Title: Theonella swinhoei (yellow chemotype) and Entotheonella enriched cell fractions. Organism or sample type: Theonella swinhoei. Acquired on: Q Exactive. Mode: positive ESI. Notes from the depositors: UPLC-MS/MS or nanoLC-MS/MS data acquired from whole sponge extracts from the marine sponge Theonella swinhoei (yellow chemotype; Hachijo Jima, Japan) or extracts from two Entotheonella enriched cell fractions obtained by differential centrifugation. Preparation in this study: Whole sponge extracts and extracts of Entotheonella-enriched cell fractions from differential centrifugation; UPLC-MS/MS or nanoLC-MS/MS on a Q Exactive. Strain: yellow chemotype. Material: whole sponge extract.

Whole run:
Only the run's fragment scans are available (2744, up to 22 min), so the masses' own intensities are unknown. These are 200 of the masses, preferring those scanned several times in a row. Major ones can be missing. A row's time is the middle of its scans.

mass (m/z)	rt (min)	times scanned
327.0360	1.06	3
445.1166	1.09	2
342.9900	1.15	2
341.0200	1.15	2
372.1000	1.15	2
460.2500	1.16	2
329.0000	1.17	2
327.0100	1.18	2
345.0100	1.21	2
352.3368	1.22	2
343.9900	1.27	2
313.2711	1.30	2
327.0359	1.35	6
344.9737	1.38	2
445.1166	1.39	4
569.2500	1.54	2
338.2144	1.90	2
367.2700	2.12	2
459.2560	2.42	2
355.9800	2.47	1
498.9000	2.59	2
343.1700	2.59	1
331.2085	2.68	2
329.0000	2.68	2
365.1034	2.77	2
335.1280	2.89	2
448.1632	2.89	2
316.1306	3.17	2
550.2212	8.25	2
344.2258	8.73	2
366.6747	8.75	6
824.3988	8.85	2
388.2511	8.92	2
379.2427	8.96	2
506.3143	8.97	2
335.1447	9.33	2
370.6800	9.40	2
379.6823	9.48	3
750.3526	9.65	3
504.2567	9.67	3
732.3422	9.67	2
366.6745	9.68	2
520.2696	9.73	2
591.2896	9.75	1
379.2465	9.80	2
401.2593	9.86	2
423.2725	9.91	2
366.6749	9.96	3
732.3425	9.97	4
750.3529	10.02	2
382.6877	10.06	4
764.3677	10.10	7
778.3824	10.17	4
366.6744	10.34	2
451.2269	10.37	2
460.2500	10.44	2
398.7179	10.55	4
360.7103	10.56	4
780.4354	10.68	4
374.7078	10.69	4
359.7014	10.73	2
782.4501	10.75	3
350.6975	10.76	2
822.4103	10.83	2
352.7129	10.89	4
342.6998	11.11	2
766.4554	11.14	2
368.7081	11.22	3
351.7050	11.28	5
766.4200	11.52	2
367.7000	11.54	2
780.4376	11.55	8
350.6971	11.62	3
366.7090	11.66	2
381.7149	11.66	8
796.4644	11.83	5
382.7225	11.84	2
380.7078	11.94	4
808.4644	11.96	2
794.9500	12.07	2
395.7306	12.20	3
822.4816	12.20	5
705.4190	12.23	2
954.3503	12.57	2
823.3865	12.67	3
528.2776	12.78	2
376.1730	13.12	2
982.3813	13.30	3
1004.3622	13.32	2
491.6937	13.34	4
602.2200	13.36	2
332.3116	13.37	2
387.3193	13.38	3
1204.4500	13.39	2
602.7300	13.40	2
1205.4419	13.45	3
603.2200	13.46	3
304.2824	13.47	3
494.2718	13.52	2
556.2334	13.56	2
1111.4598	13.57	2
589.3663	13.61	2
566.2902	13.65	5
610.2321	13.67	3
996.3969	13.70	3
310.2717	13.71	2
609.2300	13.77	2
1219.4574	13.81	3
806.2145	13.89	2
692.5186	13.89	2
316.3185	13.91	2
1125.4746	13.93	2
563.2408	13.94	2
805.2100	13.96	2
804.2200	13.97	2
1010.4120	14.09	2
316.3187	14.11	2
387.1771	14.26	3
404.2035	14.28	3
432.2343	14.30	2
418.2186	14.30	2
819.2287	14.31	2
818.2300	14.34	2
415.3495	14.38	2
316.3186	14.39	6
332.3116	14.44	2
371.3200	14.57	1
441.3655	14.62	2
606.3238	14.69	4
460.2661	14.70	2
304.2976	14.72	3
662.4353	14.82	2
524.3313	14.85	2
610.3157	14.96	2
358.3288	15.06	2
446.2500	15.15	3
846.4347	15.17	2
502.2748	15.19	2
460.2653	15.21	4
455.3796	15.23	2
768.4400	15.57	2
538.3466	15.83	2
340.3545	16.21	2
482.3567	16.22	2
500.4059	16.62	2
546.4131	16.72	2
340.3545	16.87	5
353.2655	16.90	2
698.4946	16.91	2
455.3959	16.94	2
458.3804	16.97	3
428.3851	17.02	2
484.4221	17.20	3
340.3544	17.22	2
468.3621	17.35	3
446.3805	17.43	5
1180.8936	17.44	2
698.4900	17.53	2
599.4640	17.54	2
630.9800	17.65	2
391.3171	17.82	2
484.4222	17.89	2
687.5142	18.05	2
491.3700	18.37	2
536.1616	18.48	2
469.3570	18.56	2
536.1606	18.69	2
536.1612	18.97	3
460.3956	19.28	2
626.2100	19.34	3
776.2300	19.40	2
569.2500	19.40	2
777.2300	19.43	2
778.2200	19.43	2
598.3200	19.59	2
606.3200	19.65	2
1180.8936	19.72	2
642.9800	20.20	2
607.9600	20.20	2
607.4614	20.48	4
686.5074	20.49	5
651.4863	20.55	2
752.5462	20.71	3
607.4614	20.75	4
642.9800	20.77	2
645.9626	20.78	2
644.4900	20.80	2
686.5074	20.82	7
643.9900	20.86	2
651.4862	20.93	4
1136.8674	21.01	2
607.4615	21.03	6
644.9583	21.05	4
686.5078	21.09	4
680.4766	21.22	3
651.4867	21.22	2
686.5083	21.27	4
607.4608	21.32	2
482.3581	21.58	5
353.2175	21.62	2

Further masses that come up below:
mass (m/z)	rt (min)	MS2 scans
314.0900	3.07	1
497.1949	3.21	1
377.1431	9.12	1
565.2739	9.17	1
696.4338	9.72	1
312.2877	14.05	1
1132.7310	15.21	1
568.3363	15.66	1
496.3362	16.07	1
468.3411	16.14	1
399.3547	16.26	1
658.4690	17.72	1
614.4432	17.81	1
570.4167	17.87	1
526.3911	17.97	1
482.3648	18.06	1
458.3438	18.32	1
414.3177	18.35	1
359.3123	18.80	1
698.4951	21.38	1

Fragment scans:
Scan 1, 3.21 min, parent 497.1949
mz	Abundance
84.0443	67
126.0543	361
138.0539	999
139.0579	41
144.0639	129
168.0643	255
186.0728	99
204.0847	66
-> [M+H]+, C19H32N2O13, N(C(C)=O)C1C(OC2C(CO)OC(O)C(NC(C)=O)C2OC(C)C(=O)O)OC(CO)C(O)C1O, (NAG)(NAM)-None [level 2]. Belongs to Organic oxygen compounds / Organooxygen compounds.
Peaks: 126.0543 = C6H8NO2+ | 138.0539 = C7H8NO2+ | 144.0639 = C6H10NO3+ | 168.0643 = C8H10NO3+ | 204.0847 = C8H14NO5+ HexNAc oxonium

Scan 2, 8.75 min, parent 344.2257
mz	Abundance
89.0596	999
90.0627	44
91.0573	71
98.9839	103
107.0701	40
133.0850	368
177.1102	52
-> Likely heptaethylene glycol, OCCOCCOCCOCCOCCOCCOCCO (C14H30O8, [M+NH4]+). (p = 0.71).
Possible structures for C14H30O8 [M+NH4]+ (probability): heptaethylene glycol, OCCOCCOCCOCCOCCOCCOCCO 71% | not listed 29%
Peaks: 89.0596 = C4H9O2+ | 107.0701 = C4H11O3+ | 133.0850 = C6H13O3+

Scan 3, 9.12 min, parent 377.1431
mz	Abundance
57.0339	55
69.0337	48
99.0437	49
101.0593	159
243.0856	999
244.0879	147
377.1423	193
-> Level 3: C17H20N4O6 | [M+H]+ | Riboflavin or isomer | Cc1cc2nc3c(=O)[nH]c(=O)nc-3n(CC(O)C(O)C(O)CO)c2cc1C.
Peaks: 57.0339 = C3H5O+ | 69.0337 = C4H5O+ | 99.0437 = C5H7O2+ | 377.1423 = C17H21N4O6+ (precursor)

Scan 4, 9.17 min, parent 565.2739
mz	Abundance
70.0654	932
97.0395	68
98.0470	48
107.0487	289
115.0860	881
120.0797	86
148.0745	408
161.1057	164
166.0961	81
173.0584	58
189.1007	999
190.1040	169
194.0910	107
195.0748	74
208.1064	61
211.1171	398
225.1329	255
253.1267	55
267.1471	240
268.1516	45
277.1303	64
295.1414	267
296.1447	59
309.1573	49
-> Tentatively NC(=O)C1CCCN1C(=O)C(CNC(=O)CC1NC(Cc2ccccc2)C(=O)NC1Cc1ccc(O)cc1)NC=O or a related isomer (C29H36N6O6, [M+H]+). (p = 0.52).
Possible structures for C29H36N6O6 [M+H]+ (probability): NC(=O)C1CCCN1C(=O)C(CNC(=O)CC1NC(Cc2ccccc2)C(=O)NC1Cc1ccc(O)cc1)NC=O 35% | NC(=O)C1CCCN1C(=O)C(CNC(=O)C=CC(Cc1ccc(O)cc1)NC(=O)C(N)Cc1ccccc1)NC=O 11% | NCC(NC=O)C(=O)NC(Cc1ccccc1)C(=O)NC(C=CC(=O)N1CCCC1C(N)=O)Cc1ccc(O)cc1 7% | not listed 47%
Peaks: 70.0654 = C4H8N+ | 97.0395 = C4H5N2O+ | 107.0487 = C7H7O+ | 115.0860 = C5H11N2O+ | 120.0797 = C8H10N+ | 148.0745 = C9H10NO+ | 161.1057 = C10H13N2+ | 166.0961 = C8H12N3O+ | 173.0584 = C11H9O2+ | 189.1007 = C11H13N2O+ | 194.0910 = C9H12N3O2+ | 195.0748 = C9H11N2O3+ | 208.1064 = C10H14N3O2+ | 267.1471 = C17H19N2O+ | 295.1414 = C16H17N5O+• | 309.1573 = C19H21N2O2+

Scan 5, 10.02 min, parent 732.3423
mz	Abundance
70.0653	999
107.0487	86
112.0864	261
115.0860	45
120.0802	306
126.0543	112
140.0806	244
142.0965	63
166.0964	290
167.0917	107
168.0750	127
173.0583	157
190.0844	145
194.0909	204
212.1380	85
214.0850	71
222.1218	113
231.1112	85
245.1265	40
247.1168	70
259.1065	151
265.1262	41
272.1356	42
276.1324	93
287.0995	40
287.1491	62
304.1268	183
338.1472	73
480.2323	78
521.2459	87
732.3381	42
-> Tentatively cyclotheonamide A, N=C(N)NCCCC1NC(=O)C2CCCN2C(=O)C(NC=O)CNC(=O)C=CC(Cc2ccc(O)cc2)NC(=O)C(Cc2ccccc2)NC(=O)C1=O or a related isomer (C36H45N9O8, [M+H]+). (p = 0.51). Likely class: Carboxylic acids and derivatives.
Possible structures for C36H45N9O8 [M+H]+ (probability): cyclotheonamide A, N=C(N)NCCCC1NC(=O)C2CCCN2C(=O)C(NC=O)CNC(=O)C=CC(Cc2ccc(O)cc2)NC(=O)C(Cc2ccccc2)NC(=O)C1=O 42% | N=C(N)N1CCCC2NC(=O)C3CCCN3C(=O)C(NC=O)CNC(=O)C=CC(Cc3ccc(O)cc3)NC(=O)C(Cc3ccccc3)NC(=O)C21O 5% | NC1=NC(=O)C2(O)C(NC(=O)C3CCCN3C(=O)C(CNC(=O)CC3NC(Cc4ccccc4)C(=O)NC3Cc3ccc(O)cc3)NC=O)CCCN12 3% | NC1=NC(=O)C2(O)C(NC(=O)C3CCCN3C(=O)C(CNC(=O)C=CC(Cc3ccc(O)cc3)NC(=O)C(N)Cc3ccccc3)NC=O)CCCN12 3% | not listed 47%
Peaks: 70.0653 = C4H8N+ | 107.0487 = C7H7O+ | 112.0864 = C5H10N3+ | 115.0860 = C5H11N2O+ | 120.0802 = C8H10N+ | 126.0543 = C6H8NO2+ | 140.0806 = C6H10N3O+ | 142.0965 = C6H12N3O+ | 166.0964 = C8H12N3O+ | 167.0917 = C7H11N4O+ | 168.0750 = C7H10N3O2+ | 173.0583 = C11H9O2+ | 190.0844 = C11H12NO2+ | 194.0909 = C9H12N3O2+ | 212.1380 = C10H18N3O2+ | 214.0850 = C13H12NO2+ | 222.1218 = C11H16N3O2+ | 231.1112 = C13H15N2O2+ | 245.1265 = C14H17N2O2+ | 259.1065 = C14H15N2O3+ | 265.1262 = C11H21O7+ | 272.1356 = C11H14N9+ | 276.1324 = C14H18N3O3+ | 287.1491 = C15H19N4O2+ | 304.1268 = C15H18N3O4+ | 338.1472 = C19H20N3O3+ | 732.3381 = C36H46N9O8+ (precursor)

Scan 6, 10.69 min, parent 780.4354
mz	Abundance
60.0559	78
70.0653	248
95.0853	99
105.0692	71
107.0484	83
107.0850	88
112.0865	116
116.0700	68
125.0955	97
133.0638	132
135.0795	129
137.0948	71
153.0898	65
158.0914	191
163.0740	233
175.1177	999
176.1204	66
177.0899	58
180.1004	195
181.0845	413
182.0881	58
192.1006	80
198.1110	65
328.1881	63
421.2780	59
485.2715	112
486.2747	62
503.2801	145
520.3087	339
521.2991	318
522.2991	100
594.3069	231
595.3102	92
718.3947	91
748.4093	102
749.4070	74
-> Tentatively 13-des-O-methylonnamide A, C=C1CC(OC)(C(O)C(=O)NC2OCOC3C2OC(CC(O)CCCC=CC=CC=CC(=O)NC(CCCNC(=N)N)C(=O)O)C(C)(C)C3O)OC(C)C1C or a related isomer (C38H61N5O12, [M+H]+). (p = 0.51).
Possible structures for C38H61N5O12 [M+H]+ (probability): 13-des-O-methylonnamide A, C=C1CC(OC)(C(O)C(=O)NC2OCOC3C2OC(CC(O)CCCC=CC=CC=CC(=O)NC(CCCNC(=N)N)C(=O)O)C(C)(C)C3O)OC(C)C1C 9% | icadamide C, C=C1CC(OC)(C(O)C(=O)NC2OCOC3C2OC(CC(C=CCC=CC=CC(=O)NC(CCCNC(=N)N)C(=O)O)OC)C(C)(C)C3OC)OC(C)C1C 4% | pseudoonnamide A, C=C1CC(O)(C(O)C(=O)NC2OCOC3C2OC(CC(O)CCCC=CC=CC=CC(=O)NC(CCCNC(=N)N)C(=O)O)C(C)(C)C3OC)OC(C)C1C 3% | not listed 84%
Peaks: 70.0653 = C4H8N+ | 95.0853 = C7H11+ | 105.0692 = C8H9+ | 107.0484 = C7H7O+ | 107.0850 = C8H11+ | 112.0865 = C5H10N3+ | 116.0700 = C5H10NO2+ | 125.0955 = C8H13O+ | 133.0638 = C9H9O+ | 135.0795 = C9H11O+ | 137.0948 = C9H13O+ | 153.0898 = C9H13O2+ | 158.0914 = C6H12N3O2+ | 163.0740 = C10H11O2+ | 175.1177 = C6H15N4O2+ | 177.0899 = C11H13O2+ | 180.1004 = C10H14NO2+ | 181.0845 = C10H13O3+ | 192.1006 = C11H14NO2+ | 198.1110 = C10H16NO3+ | 486.2747 = C18H40N5O10+ | 503.2801 = C20H43N2O12+ | 521.2991 = C19H45N4O12+ | 522.2991 = C23H44N3O10+ | 594.3069 = C25H46N4O12+• | 748.4093 = C37H58N5O11+

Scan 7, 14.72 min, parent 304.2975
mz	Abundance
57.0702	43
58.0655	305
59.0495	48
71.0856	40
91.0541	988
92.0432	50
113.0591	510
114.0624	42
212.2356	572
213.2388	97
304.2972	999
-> [M]+ of C21H38N: Benzododecinium, CCCCCCCCCCCC[N+](C)(C)Cc1ccccc1, or an isomer much like it. (p = 0.95). Likely class: Benzene and substituted derivatives.
Peaks: 57.0702 = C4H9+ | 58.0655 = C3H8N+ | 71.0856 = C5H11+ | 91.0541 = C7H7+ | 212.2356 = C14H30N+ | 304.2972 = C21H38N+ (precursor)

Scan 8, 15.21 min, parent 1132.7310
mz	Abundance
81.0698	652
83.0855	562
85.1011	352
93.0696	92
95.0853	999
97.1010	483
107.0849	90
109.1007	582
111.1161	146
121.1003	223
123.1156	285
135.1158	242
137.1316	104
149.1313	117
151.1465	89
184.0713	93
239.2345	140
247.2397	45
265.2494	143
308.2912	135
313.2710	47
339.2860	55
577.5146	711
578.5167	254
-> A weak lead: CL 47:0, C56H108O17P2, [M+NH4]+. (p = 0.56).
Peaks: 81.0698 = C6H9+ | 83.0855 = C6H11+ | 85.1011 = C6H13+ | 93.0696 = C7H9+ | 95.0853 = C7H11+ | 97.1010 = C7H13+ | 107.0849 = C8H11+ | 109.1007 = C8H13+ | 111.1161 = C8H15+ | 121.1003 = C9H13+ | 123.1156 = C9H15+ | 135.1158 = C10H15+ | 137.1316 = C10H17+ | 149.1313 = C11H17+ | 151.1465 = C11H19+ | 313.2710 = C19H37O3+

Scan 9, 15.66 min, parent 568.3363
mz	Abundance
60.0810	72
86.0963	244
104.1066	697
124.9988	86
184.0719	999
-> Fragments are those of a lysophosphatidylcholine. Mass fits LPC 22:6, C30H50NO7P, as [M+H]+.
Peaks: 60.0810 = C3H10N+ | 86.0963 = C5H12N+ | 104.1066 = C5H14NO+ | 124.9988 = C2H6O4P+ | 184.0719 = C5H15NO4P+

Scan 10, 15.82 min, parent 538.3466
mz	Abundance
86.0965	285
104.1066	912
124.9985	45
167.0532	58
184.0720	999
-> [M+H]+ of LPC 18:1;O, C26H52NO8P. (p = 0.91).
Peaks: 86.0965 = C5H12N+ | 104.1066 = C5H14NO+ | 124.9985 = C2H6O4P+ | 184.0720 = C5H15NO4P+

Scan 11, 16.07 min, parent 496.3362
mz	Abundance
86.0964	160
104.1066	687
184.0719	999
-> Lipid: LPC 16:0 (C24H50NO7P, [M+H]+).
Peaks: 86.0964 = C5H12N+ | 104.1066 = C5H14NO+ | 184.0719 = C5H15NO4P+

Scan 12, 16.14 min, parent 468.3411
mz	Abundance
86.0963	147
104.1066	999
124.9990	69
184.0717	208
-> Probably LPC O-15:0, C23H50NO6P, as [M+H]+. (p = 0.83).
Peaks: 86.0963 = C5H12N+ | 104.1066 = C5H14NO+ | 124.9990 = C2H6O4P+ | 184.0717 = C5H15NO4P+

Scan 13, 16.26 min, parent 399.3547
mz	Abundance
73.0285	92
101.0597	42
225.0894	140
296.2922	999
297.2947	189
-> Likely pendecamaine, CCCCCCCCCCCCCCCC(=O)NCCC[N+](C)(C)CC(=O)[O-] or a close isomer (C23H46N2O3, [M+H]+). (p = 0.79). Likely class: Carboxylic acids and derivatives.
Peaks: 73.0285 = C3H5O2+ | 101.0597 = C5H9O2+ | 296.2922 = C19H38NO+

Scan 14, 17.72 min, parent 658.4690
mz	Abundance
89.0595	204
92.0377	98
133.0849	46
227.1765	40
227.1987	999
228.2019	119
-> Tentatively CCCCCCCCCCCC(=O)OCCOCCOCCOCCOCCOCCOCCOCCOCCOCCO or a related isomer (C32H64O12, [M+NH4]+). (p = 0.66). Likely class: Fatty Acyls.
Peaks: 89.0595 = C4H9O2+ | 133.0849 = C6H13O3+ | 227.1987 = C14H27O2+

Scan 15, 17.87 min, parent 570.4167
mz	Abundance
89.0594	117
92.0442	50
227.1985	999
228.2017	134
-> Likely CCCCCCCCCCCC(=O)OCCOCCOCCOCCOCCOCCOCCOCCO or a close isomer (C28H56O10, [M+NH4]+). (p = 0.76).
Peaks: 89.0594 = C4H9O2+ | 227.1985 = C14H27O2+

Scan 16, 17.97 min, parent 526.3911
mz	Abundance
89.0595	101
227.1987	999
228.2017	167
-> Tentatively CCCCCCCCCCCC(=O)OCCOCCOCCOCCOCCOCCOCCO or a related isomer (C26H52O9, [M+NH4]+). (p = 0.67).
Peaks: 89.0595 = C4H9O2+ | 227.1987 = C14H27O2+

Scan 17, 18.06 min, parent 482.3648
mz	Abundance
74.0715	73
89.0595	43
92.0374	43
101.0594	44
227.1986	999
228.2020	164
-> Likely CCCCCCCCCCCC(=O)OCCOCCOCCOCCOCCOCCO or a close isomer (C24H48O8, [M+NH4]+). (p = 0.75). Likely class: Fatty Acyls.
Peaks: 89.0595 = C4H9O2+ | 101.0594 = C5H9O2+ | 227.1986 = C14H27O2+

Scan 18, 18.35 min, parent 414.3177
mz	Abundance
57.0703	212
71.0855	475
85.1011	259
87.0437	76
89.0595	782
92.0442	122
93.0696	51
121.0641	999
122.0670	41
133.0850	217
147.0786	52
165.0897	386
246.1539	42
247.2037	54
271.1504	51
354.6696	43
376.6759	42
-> Tentatively nonoxynol 4, CCCCCCCCCc1ccc(OCCOCCOCCOCCO)cc1 or a related isomer (C23H40O5, [M+NH4]+). (p = 0.51).
Peaks: 57.0703 = C4H9+ | 71.0855 = C5H11+ | 85.1011 = C6H13+ | 87.0437 = C4H7O2+ | 93.0696 = C7H9+ | 121.0641 = C8H9O+ | 165.0897 = C10H13O2+

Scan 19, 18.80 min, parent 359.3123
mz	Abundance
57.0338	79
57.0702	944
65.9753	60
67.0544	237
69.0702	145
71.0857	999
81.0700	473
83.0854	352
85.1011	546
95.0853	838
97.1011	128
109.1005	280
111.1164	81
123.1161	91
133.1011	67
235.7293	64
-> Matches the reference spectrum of MG 18:0: C21H42O4, ion [M+H]+.
Peaks: 57.0338 = C3H5O+ | 57.0702 = C4H9+ | 67.0544 = C5H7+ | 69.0702 = C5H9+ | 71.0857 = C5H11+ | 81.0700 = C6H9+ | 83.0854 = C6H11+ | 85.1011 = C6H13+ | 95.0853 = C7H11+ | 97.1011 = C7H13+ | 109.1005 = C8H13+ | 111.1164 = C8H15+ | 123.1161 = C9H15+ | 133.1011 = C10H13+

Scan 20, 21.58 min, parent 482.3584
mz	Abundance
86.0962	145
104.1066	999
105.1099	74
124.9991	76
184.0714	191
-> LPC O-16:0, C24H52NO6P, [M+H]+ (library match). Branching and the place of the chain on the backbone are not determined.
Peaks: 86.0962 = C5H12N+ | 104.1066 = C5H14NO+ | 124.9991 = C2H6O4P+

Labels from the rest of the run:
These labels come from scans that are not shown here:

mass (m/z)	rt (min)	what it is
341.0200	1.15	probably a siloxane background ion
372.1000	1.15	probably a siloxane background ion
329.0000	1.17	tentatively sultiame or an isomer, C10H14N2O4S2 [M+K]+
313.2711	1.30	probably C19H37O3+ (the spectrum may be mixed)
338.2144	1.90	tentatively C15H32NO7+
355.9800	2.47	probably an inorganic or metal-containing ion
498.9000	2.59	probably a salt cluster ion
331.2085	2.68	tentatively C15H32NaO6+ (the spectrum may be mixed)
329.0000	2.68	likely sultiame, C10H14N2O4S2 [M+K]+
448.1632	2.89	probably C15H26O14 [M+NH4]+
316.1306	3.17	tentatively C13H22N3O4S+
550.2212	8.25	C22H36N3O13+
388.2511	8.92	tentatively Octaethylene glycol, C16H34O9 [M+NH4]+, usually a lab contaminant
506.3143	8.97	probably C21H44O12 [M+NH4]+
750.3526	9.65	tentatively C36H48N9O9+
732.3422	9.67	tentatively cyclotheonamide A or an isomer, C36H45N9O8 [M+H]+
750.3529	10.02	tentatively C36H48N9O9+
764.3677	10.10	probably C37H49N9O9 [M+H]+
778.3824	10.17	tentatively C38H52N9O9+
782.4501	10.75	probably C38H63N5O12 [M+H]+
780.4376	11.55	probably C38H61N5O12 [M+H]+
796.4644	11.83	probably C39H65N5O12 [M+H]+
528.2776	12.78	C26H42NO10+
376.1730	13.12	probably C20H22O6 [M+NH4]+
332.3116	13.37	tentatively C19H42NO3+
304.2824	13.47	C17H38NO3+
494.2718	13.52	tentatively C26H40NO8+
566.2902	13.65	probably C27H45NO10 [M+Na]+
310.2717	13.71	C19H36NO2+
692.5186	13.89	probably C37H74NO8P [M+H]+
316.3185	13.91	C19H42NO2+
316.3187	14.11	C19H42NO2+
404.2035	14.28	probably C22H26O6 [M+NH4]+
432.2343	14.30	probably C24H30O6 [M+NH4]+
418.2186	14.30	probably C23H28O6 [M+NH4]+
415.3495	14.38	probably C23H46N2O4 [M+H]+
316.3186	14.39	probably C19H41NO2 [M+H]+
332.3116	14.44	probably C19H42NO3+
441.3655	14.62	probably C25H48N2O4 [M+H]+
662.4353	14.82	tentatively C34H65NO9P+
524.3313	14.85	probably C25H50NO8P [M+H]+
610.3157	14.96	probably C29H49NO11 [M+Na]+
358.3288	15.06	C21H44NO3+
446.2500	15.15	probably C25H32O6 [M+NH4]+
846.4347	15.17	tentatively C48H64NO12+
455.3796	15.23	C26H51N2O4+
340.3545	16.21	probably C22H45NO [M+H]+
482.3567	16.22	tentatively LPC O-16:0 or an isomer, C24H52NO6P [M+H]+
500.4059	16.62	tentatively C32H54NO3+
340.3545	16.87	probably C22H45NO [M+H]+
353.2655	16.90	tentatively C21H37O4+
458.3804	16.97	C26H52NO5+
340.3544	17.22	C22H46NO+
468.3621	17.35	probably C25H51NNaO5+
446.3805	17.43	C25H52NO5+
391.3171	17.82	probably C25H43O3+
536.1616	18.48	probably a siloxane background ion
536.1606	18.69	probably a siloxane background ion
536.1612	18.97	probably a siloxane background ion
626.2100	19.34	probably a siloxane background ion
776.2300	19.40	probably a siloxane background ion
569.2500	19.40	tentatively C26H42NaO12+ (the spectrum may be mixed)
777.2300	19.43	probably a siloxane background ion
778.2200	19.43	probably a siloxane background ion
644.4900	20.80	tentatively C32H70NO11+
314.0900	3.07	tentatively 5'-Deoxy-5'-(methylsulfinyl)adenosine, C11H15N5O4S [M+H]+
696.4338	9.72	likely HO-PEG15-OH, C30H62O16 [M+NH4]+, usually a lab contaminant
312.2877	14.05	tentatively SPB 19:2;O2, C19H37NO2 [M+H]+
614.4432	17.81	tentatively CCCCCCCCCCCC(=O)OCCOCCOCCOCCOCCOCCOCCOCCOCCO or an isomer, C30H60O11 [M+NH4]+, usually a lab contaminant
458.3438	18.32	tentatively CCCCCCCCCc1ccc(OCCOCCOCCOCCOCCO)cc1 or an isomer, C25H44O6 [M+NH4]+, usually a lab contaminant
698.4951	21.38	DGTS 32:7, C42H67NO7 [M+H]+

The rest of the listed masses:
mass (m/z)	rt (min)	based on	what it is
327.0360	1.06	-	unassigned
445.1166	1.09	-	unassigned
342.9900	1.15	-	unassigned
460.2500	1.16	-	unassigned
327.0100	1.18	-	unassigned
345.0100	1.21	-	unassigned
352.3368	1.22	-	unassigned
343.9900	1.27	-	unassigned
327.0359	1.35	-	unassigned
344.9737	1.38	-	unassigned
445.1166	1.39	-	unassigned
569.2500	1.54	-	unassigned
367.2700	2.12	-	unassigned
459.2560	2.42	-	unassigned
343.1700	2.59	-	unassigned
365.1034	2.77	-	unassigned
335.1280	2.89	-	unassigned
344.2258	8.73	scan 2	likely heptaethylene glycol, C14H30O8 [M+NH4]+, usually a lab contaminant
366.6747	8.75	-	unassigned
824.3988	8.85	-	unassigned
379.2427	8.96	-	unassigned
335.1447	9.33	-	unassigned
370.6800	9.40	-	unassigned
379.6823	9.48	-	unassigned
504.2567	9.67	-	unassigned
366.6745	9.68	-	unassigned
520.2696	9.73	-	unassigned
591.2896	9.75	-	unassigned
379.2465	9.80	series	likely a PEG-type polymer or detergent, one of a series with steps of C2H4O
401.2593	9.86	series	likely a PEG-type polymer or detergent, one of a series with steps of C2H4O
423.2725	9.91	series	likely a PEG-type polymer or detergent, one of a series with steps of C2H4O
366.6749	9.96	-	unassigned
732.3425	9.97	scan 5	tentatively cyclotheonamide A or an isomer, C36H45N9O8 [M+H]+
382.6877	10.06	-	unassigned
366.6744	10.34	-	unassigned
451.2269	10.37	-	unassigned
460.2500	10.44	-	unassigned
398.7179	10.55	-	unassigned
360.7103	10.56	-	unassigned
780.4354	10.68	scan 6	tentatively 13-des-O-methylonnamide A or an isomer, C38H61N5O12 [M+H]+
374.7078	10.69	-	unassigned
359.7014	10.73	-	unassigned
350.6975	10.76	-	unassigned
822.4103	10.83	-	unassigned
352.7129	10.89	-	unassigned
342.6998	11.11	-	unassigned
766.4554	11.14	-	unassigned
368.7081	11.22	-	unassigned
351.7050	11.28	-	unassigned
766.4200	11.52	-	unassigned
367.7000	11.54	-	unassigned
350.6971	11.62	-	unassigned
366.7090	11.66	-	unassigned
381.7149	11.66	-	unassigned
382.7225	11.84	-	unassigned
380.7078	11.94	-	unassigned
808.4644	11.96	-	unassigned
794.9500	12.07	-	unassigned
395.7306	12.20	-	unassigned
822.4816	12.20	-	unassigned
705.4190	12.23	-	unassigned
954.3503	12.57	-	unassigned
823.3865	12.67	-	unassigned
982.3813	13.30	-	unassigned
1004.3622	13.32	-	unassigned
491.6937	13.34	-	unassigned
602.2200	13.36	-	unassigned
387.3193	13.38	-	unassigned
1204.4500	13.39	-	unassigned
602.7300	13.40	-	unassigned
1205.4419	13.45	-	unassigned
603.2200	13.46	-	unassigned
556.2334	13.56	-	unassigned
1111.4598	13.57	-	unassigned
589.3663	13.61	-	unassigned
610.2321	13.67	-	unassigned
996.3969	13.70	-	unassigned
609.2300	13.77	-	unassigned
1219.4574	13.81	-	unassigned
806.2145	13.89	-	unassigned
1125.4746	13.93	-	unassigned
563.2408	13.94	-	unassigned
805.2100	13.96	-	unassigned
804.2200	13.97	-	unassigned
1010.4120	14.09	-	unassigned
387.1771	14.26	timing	probably [M+H]+ of the molecule that gives 404.2035 (C22H26O6)
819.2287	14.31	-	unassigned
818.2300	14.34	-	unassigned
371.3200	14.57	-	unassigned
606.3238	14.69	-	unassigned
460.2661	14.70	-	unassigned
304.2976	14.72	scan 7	Benzododecinium or an isomer, C21H38N [M]+, usually a lab contaminant
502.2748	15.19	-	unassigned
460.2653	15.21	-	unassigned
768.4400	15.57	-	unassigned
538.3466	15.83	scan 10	LPC 18:1;O, C26H52NO8P [M+H]+
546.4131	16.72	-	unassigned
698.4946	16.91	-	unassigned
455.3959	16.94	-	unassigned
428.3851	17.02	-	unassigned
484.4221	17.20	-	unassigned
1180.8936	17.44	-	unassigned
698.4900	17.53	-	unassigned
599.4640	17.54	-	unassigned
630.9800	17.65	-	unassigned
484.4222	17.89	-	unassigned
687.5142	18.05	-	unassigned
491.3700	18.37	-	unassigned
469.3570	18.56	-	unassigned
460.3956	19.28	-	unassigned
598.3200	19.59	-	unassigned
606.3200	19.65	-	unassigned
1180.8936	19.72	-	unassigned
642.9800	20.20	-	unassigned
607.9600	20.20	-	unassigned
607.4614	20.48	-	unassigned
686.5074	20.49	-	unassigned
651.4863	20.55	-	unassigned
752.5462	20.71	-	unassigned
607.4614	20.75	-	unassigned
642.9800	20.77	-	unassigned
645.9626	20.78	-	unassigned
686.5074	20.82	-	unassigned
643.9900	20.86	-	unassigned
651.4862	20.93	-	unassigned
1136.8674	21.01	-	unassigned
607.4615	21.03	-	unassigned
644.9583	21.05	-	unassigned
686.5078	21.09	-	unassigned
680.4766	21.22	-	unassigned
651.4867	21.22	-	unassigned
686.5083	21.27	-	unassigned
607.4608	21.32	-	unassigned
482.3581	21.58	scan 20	putatively LPC O-16:0, C24H52NO6P [M+H]+
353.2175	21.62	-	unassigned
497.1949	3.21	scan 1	putatively (NAG)(NAM)-None, C19H32N2O13 [M+H]+
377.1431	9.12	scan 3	tentatively Riboflavin or an isomer, C17H20N4O6 [M+H]+
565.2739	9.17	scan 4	tentatively NC(=O)C1CCCN1C(=O)C(CNC(=O)CC1NC(Cc2ccccc2)C(=O)NC1Cc1ccc(O)cc1)NC=O or an isomer, C29H36N6O6 [M+H]+
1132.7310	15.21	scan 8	tentatively CL 47:0, C56H108O17P2 [M+NH4]+
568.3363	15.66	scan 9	LPC 22:6, C30H50NO7P [M+H]+
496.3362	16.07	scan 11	LPC 16:0, C24H50NO7P [M+H]+
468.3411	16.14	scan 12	likely LPC O-15:0, C23H50NO6P [M+H]+
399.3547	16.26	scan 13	likely pendecamaine or an isomer, C23H46N2O3 [M+H]+, usually a lab contaminant
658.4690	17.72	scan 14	tentatively CCCCCCCCCCCC(=O)OCCOCCOCCOCCOCCOCCOCCOCCOCCOCCO or an isomer, C32H64O12 [M+NH4]+, usually a lab contaminant
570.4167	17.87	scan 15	likely CCCCCCCCCCCC(=O)OCCOCCOCCOCCOCCOCCOCCOCCO or an isomer, C28H56O10 [M+NH4]+, usually a lab contaminant
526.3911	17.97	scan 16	tentatively CCCCCCCCCCCC(=O)OCCOCCOCCOCCOCCOCCOCCO or an isomer, C26H52O9 [M+NH4]+, usually a lab contaminant
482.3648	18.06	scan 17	likely CCCCCCCCCCCC(=O)OCCOCCOCCOCCOCCOCCO or an isomer, C24H48O8 [M+NH4]+, usually a lab contaminant
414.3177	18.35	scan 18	tentatively nonoxynol 4 or an isomer, C23H40O5 [M+NH4]+, usually a lab contaminant
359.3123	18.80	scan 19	putatively MG 18:0, C21H42O4 [M+H]+

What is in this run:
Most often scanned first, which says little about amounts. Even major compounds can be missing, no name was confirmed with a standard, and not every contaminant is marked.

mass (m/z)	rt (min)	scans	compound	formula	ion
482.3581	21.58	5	putatively LPC O-16:0	C24H52NO6P	[M+H]+
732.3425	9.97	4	tentatively cyclotheonamide A or an isomer	C36H45N9O8	[M+H]+
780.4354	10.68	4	tentatively 13-des-O-methylonnamide A or an isomer	C38H61N5O12	[M+H]+
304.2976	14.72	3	Benzododecinium or an isomer, usually a lab contaminant	C21H38N	[M]+
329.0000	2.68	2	likely sultiame	C10H14N2O4S2	[M+K]+
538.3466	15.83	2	LPC 18:1;O	C26H52NO8P	[M+H]+
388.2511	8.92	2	tentatively Octaethylene glycol, usually a lab contaminant	C16H34O9	[M+NH4]+
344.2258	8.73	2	likely heptaethylene glycol, usually a lab contaminant	C14H30O8	[M+NH4]+
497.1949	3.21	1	putatively (NAG)(NAM)-None	C19H32N2O13	[M+H]+
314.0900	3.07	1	tentatively 5'-Deoxy-5'-(methylsulfinyl)adenosine	C11H15N5O4S	[M+H]+
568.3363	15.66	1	LPC 22:6	C30H50NO7P	[M+H]+
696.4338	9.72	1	likely HO-PEG15-OH, usually a lab contaminant	C30H62O16	[M+NH4]+
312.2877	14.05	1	tentatively SPB 19:2;O2	C19H37NO2	[M+H]+
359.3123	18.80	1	putatively MG 18:0	C21H42O4	[M+H]+
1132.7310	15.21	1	tentatively CL 47:0	C56H108O17P2	[M+NH4]+
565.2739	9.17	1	tentatively NC(=O)C1CCCN1C(=O)C(CNC(=O)CC1NC(Cc2ccccc2)C(=O)NC1Cc1ccc(O)cc1)NC=O or an isomer	C29H36N6O6	[M+H]+
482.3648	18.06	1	likely CCCCCCCCCCCC(=O)OCCOCCOCCOCCOCCOCCO or an isomer, usually a lab contaminant	C24H48O8	[M+NH4]+
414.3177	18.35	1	tentatively nonoxynol 4 or an isomer, usually a lab contaminant	C23H40O5	[M+NH4]+
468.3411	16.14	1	likely LPC O-15:0	C23H50NO6P	[M+H]+
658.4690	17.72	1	tentatively CCCCCCCCCCCC(=O)OCCOCCOCCOCCOCCOCCOCCOCCOCCOCCO or an isomer, usually a lab contaminant	C32H64O12	[M+NH4]+
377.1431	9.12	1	tentatively Riboflavin or an isomer	C17H20N4O6	[M+H]+
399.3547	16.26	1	likely pendecamaine or an isomer, usually a lab contaminant	C23H46N2O3	[M+H]+
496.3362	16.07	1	LPC 16:0	C24H50NO7P	[M+H]+
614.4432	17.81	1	tentatively CCCCCCCCCCCC(=O)OCCOCCOCCOCCOCCOCCOCCOCCOCCO or an isomer, usually a lab contaminant	C30H60O11	[M+NH4]+
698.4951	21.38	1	DGTS 32:7	C42H67NO7	[M+H]+
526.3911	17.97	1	tentatively CCCCCCCCCCCC(=O)OCCOCCOCCOCCOCCOCCOCCO or an isomer, usually a lab contaminant	C26H52O9	[M+NH4]+
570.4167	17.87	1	likely CCCCCCCCCCCC(=O)OCCOCCOCCOCCOCCOCCOCCOCCO or an isomer, usually a lab contaminant	C28H56O10	[M+NH4]+
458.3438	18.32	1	tentatively CCCCCCCCCc1ccc(OCCOCCOCCOCCOCCO)cc1 or an isomer, usually a lab contaminant	C25H44O6	[M+NH4]+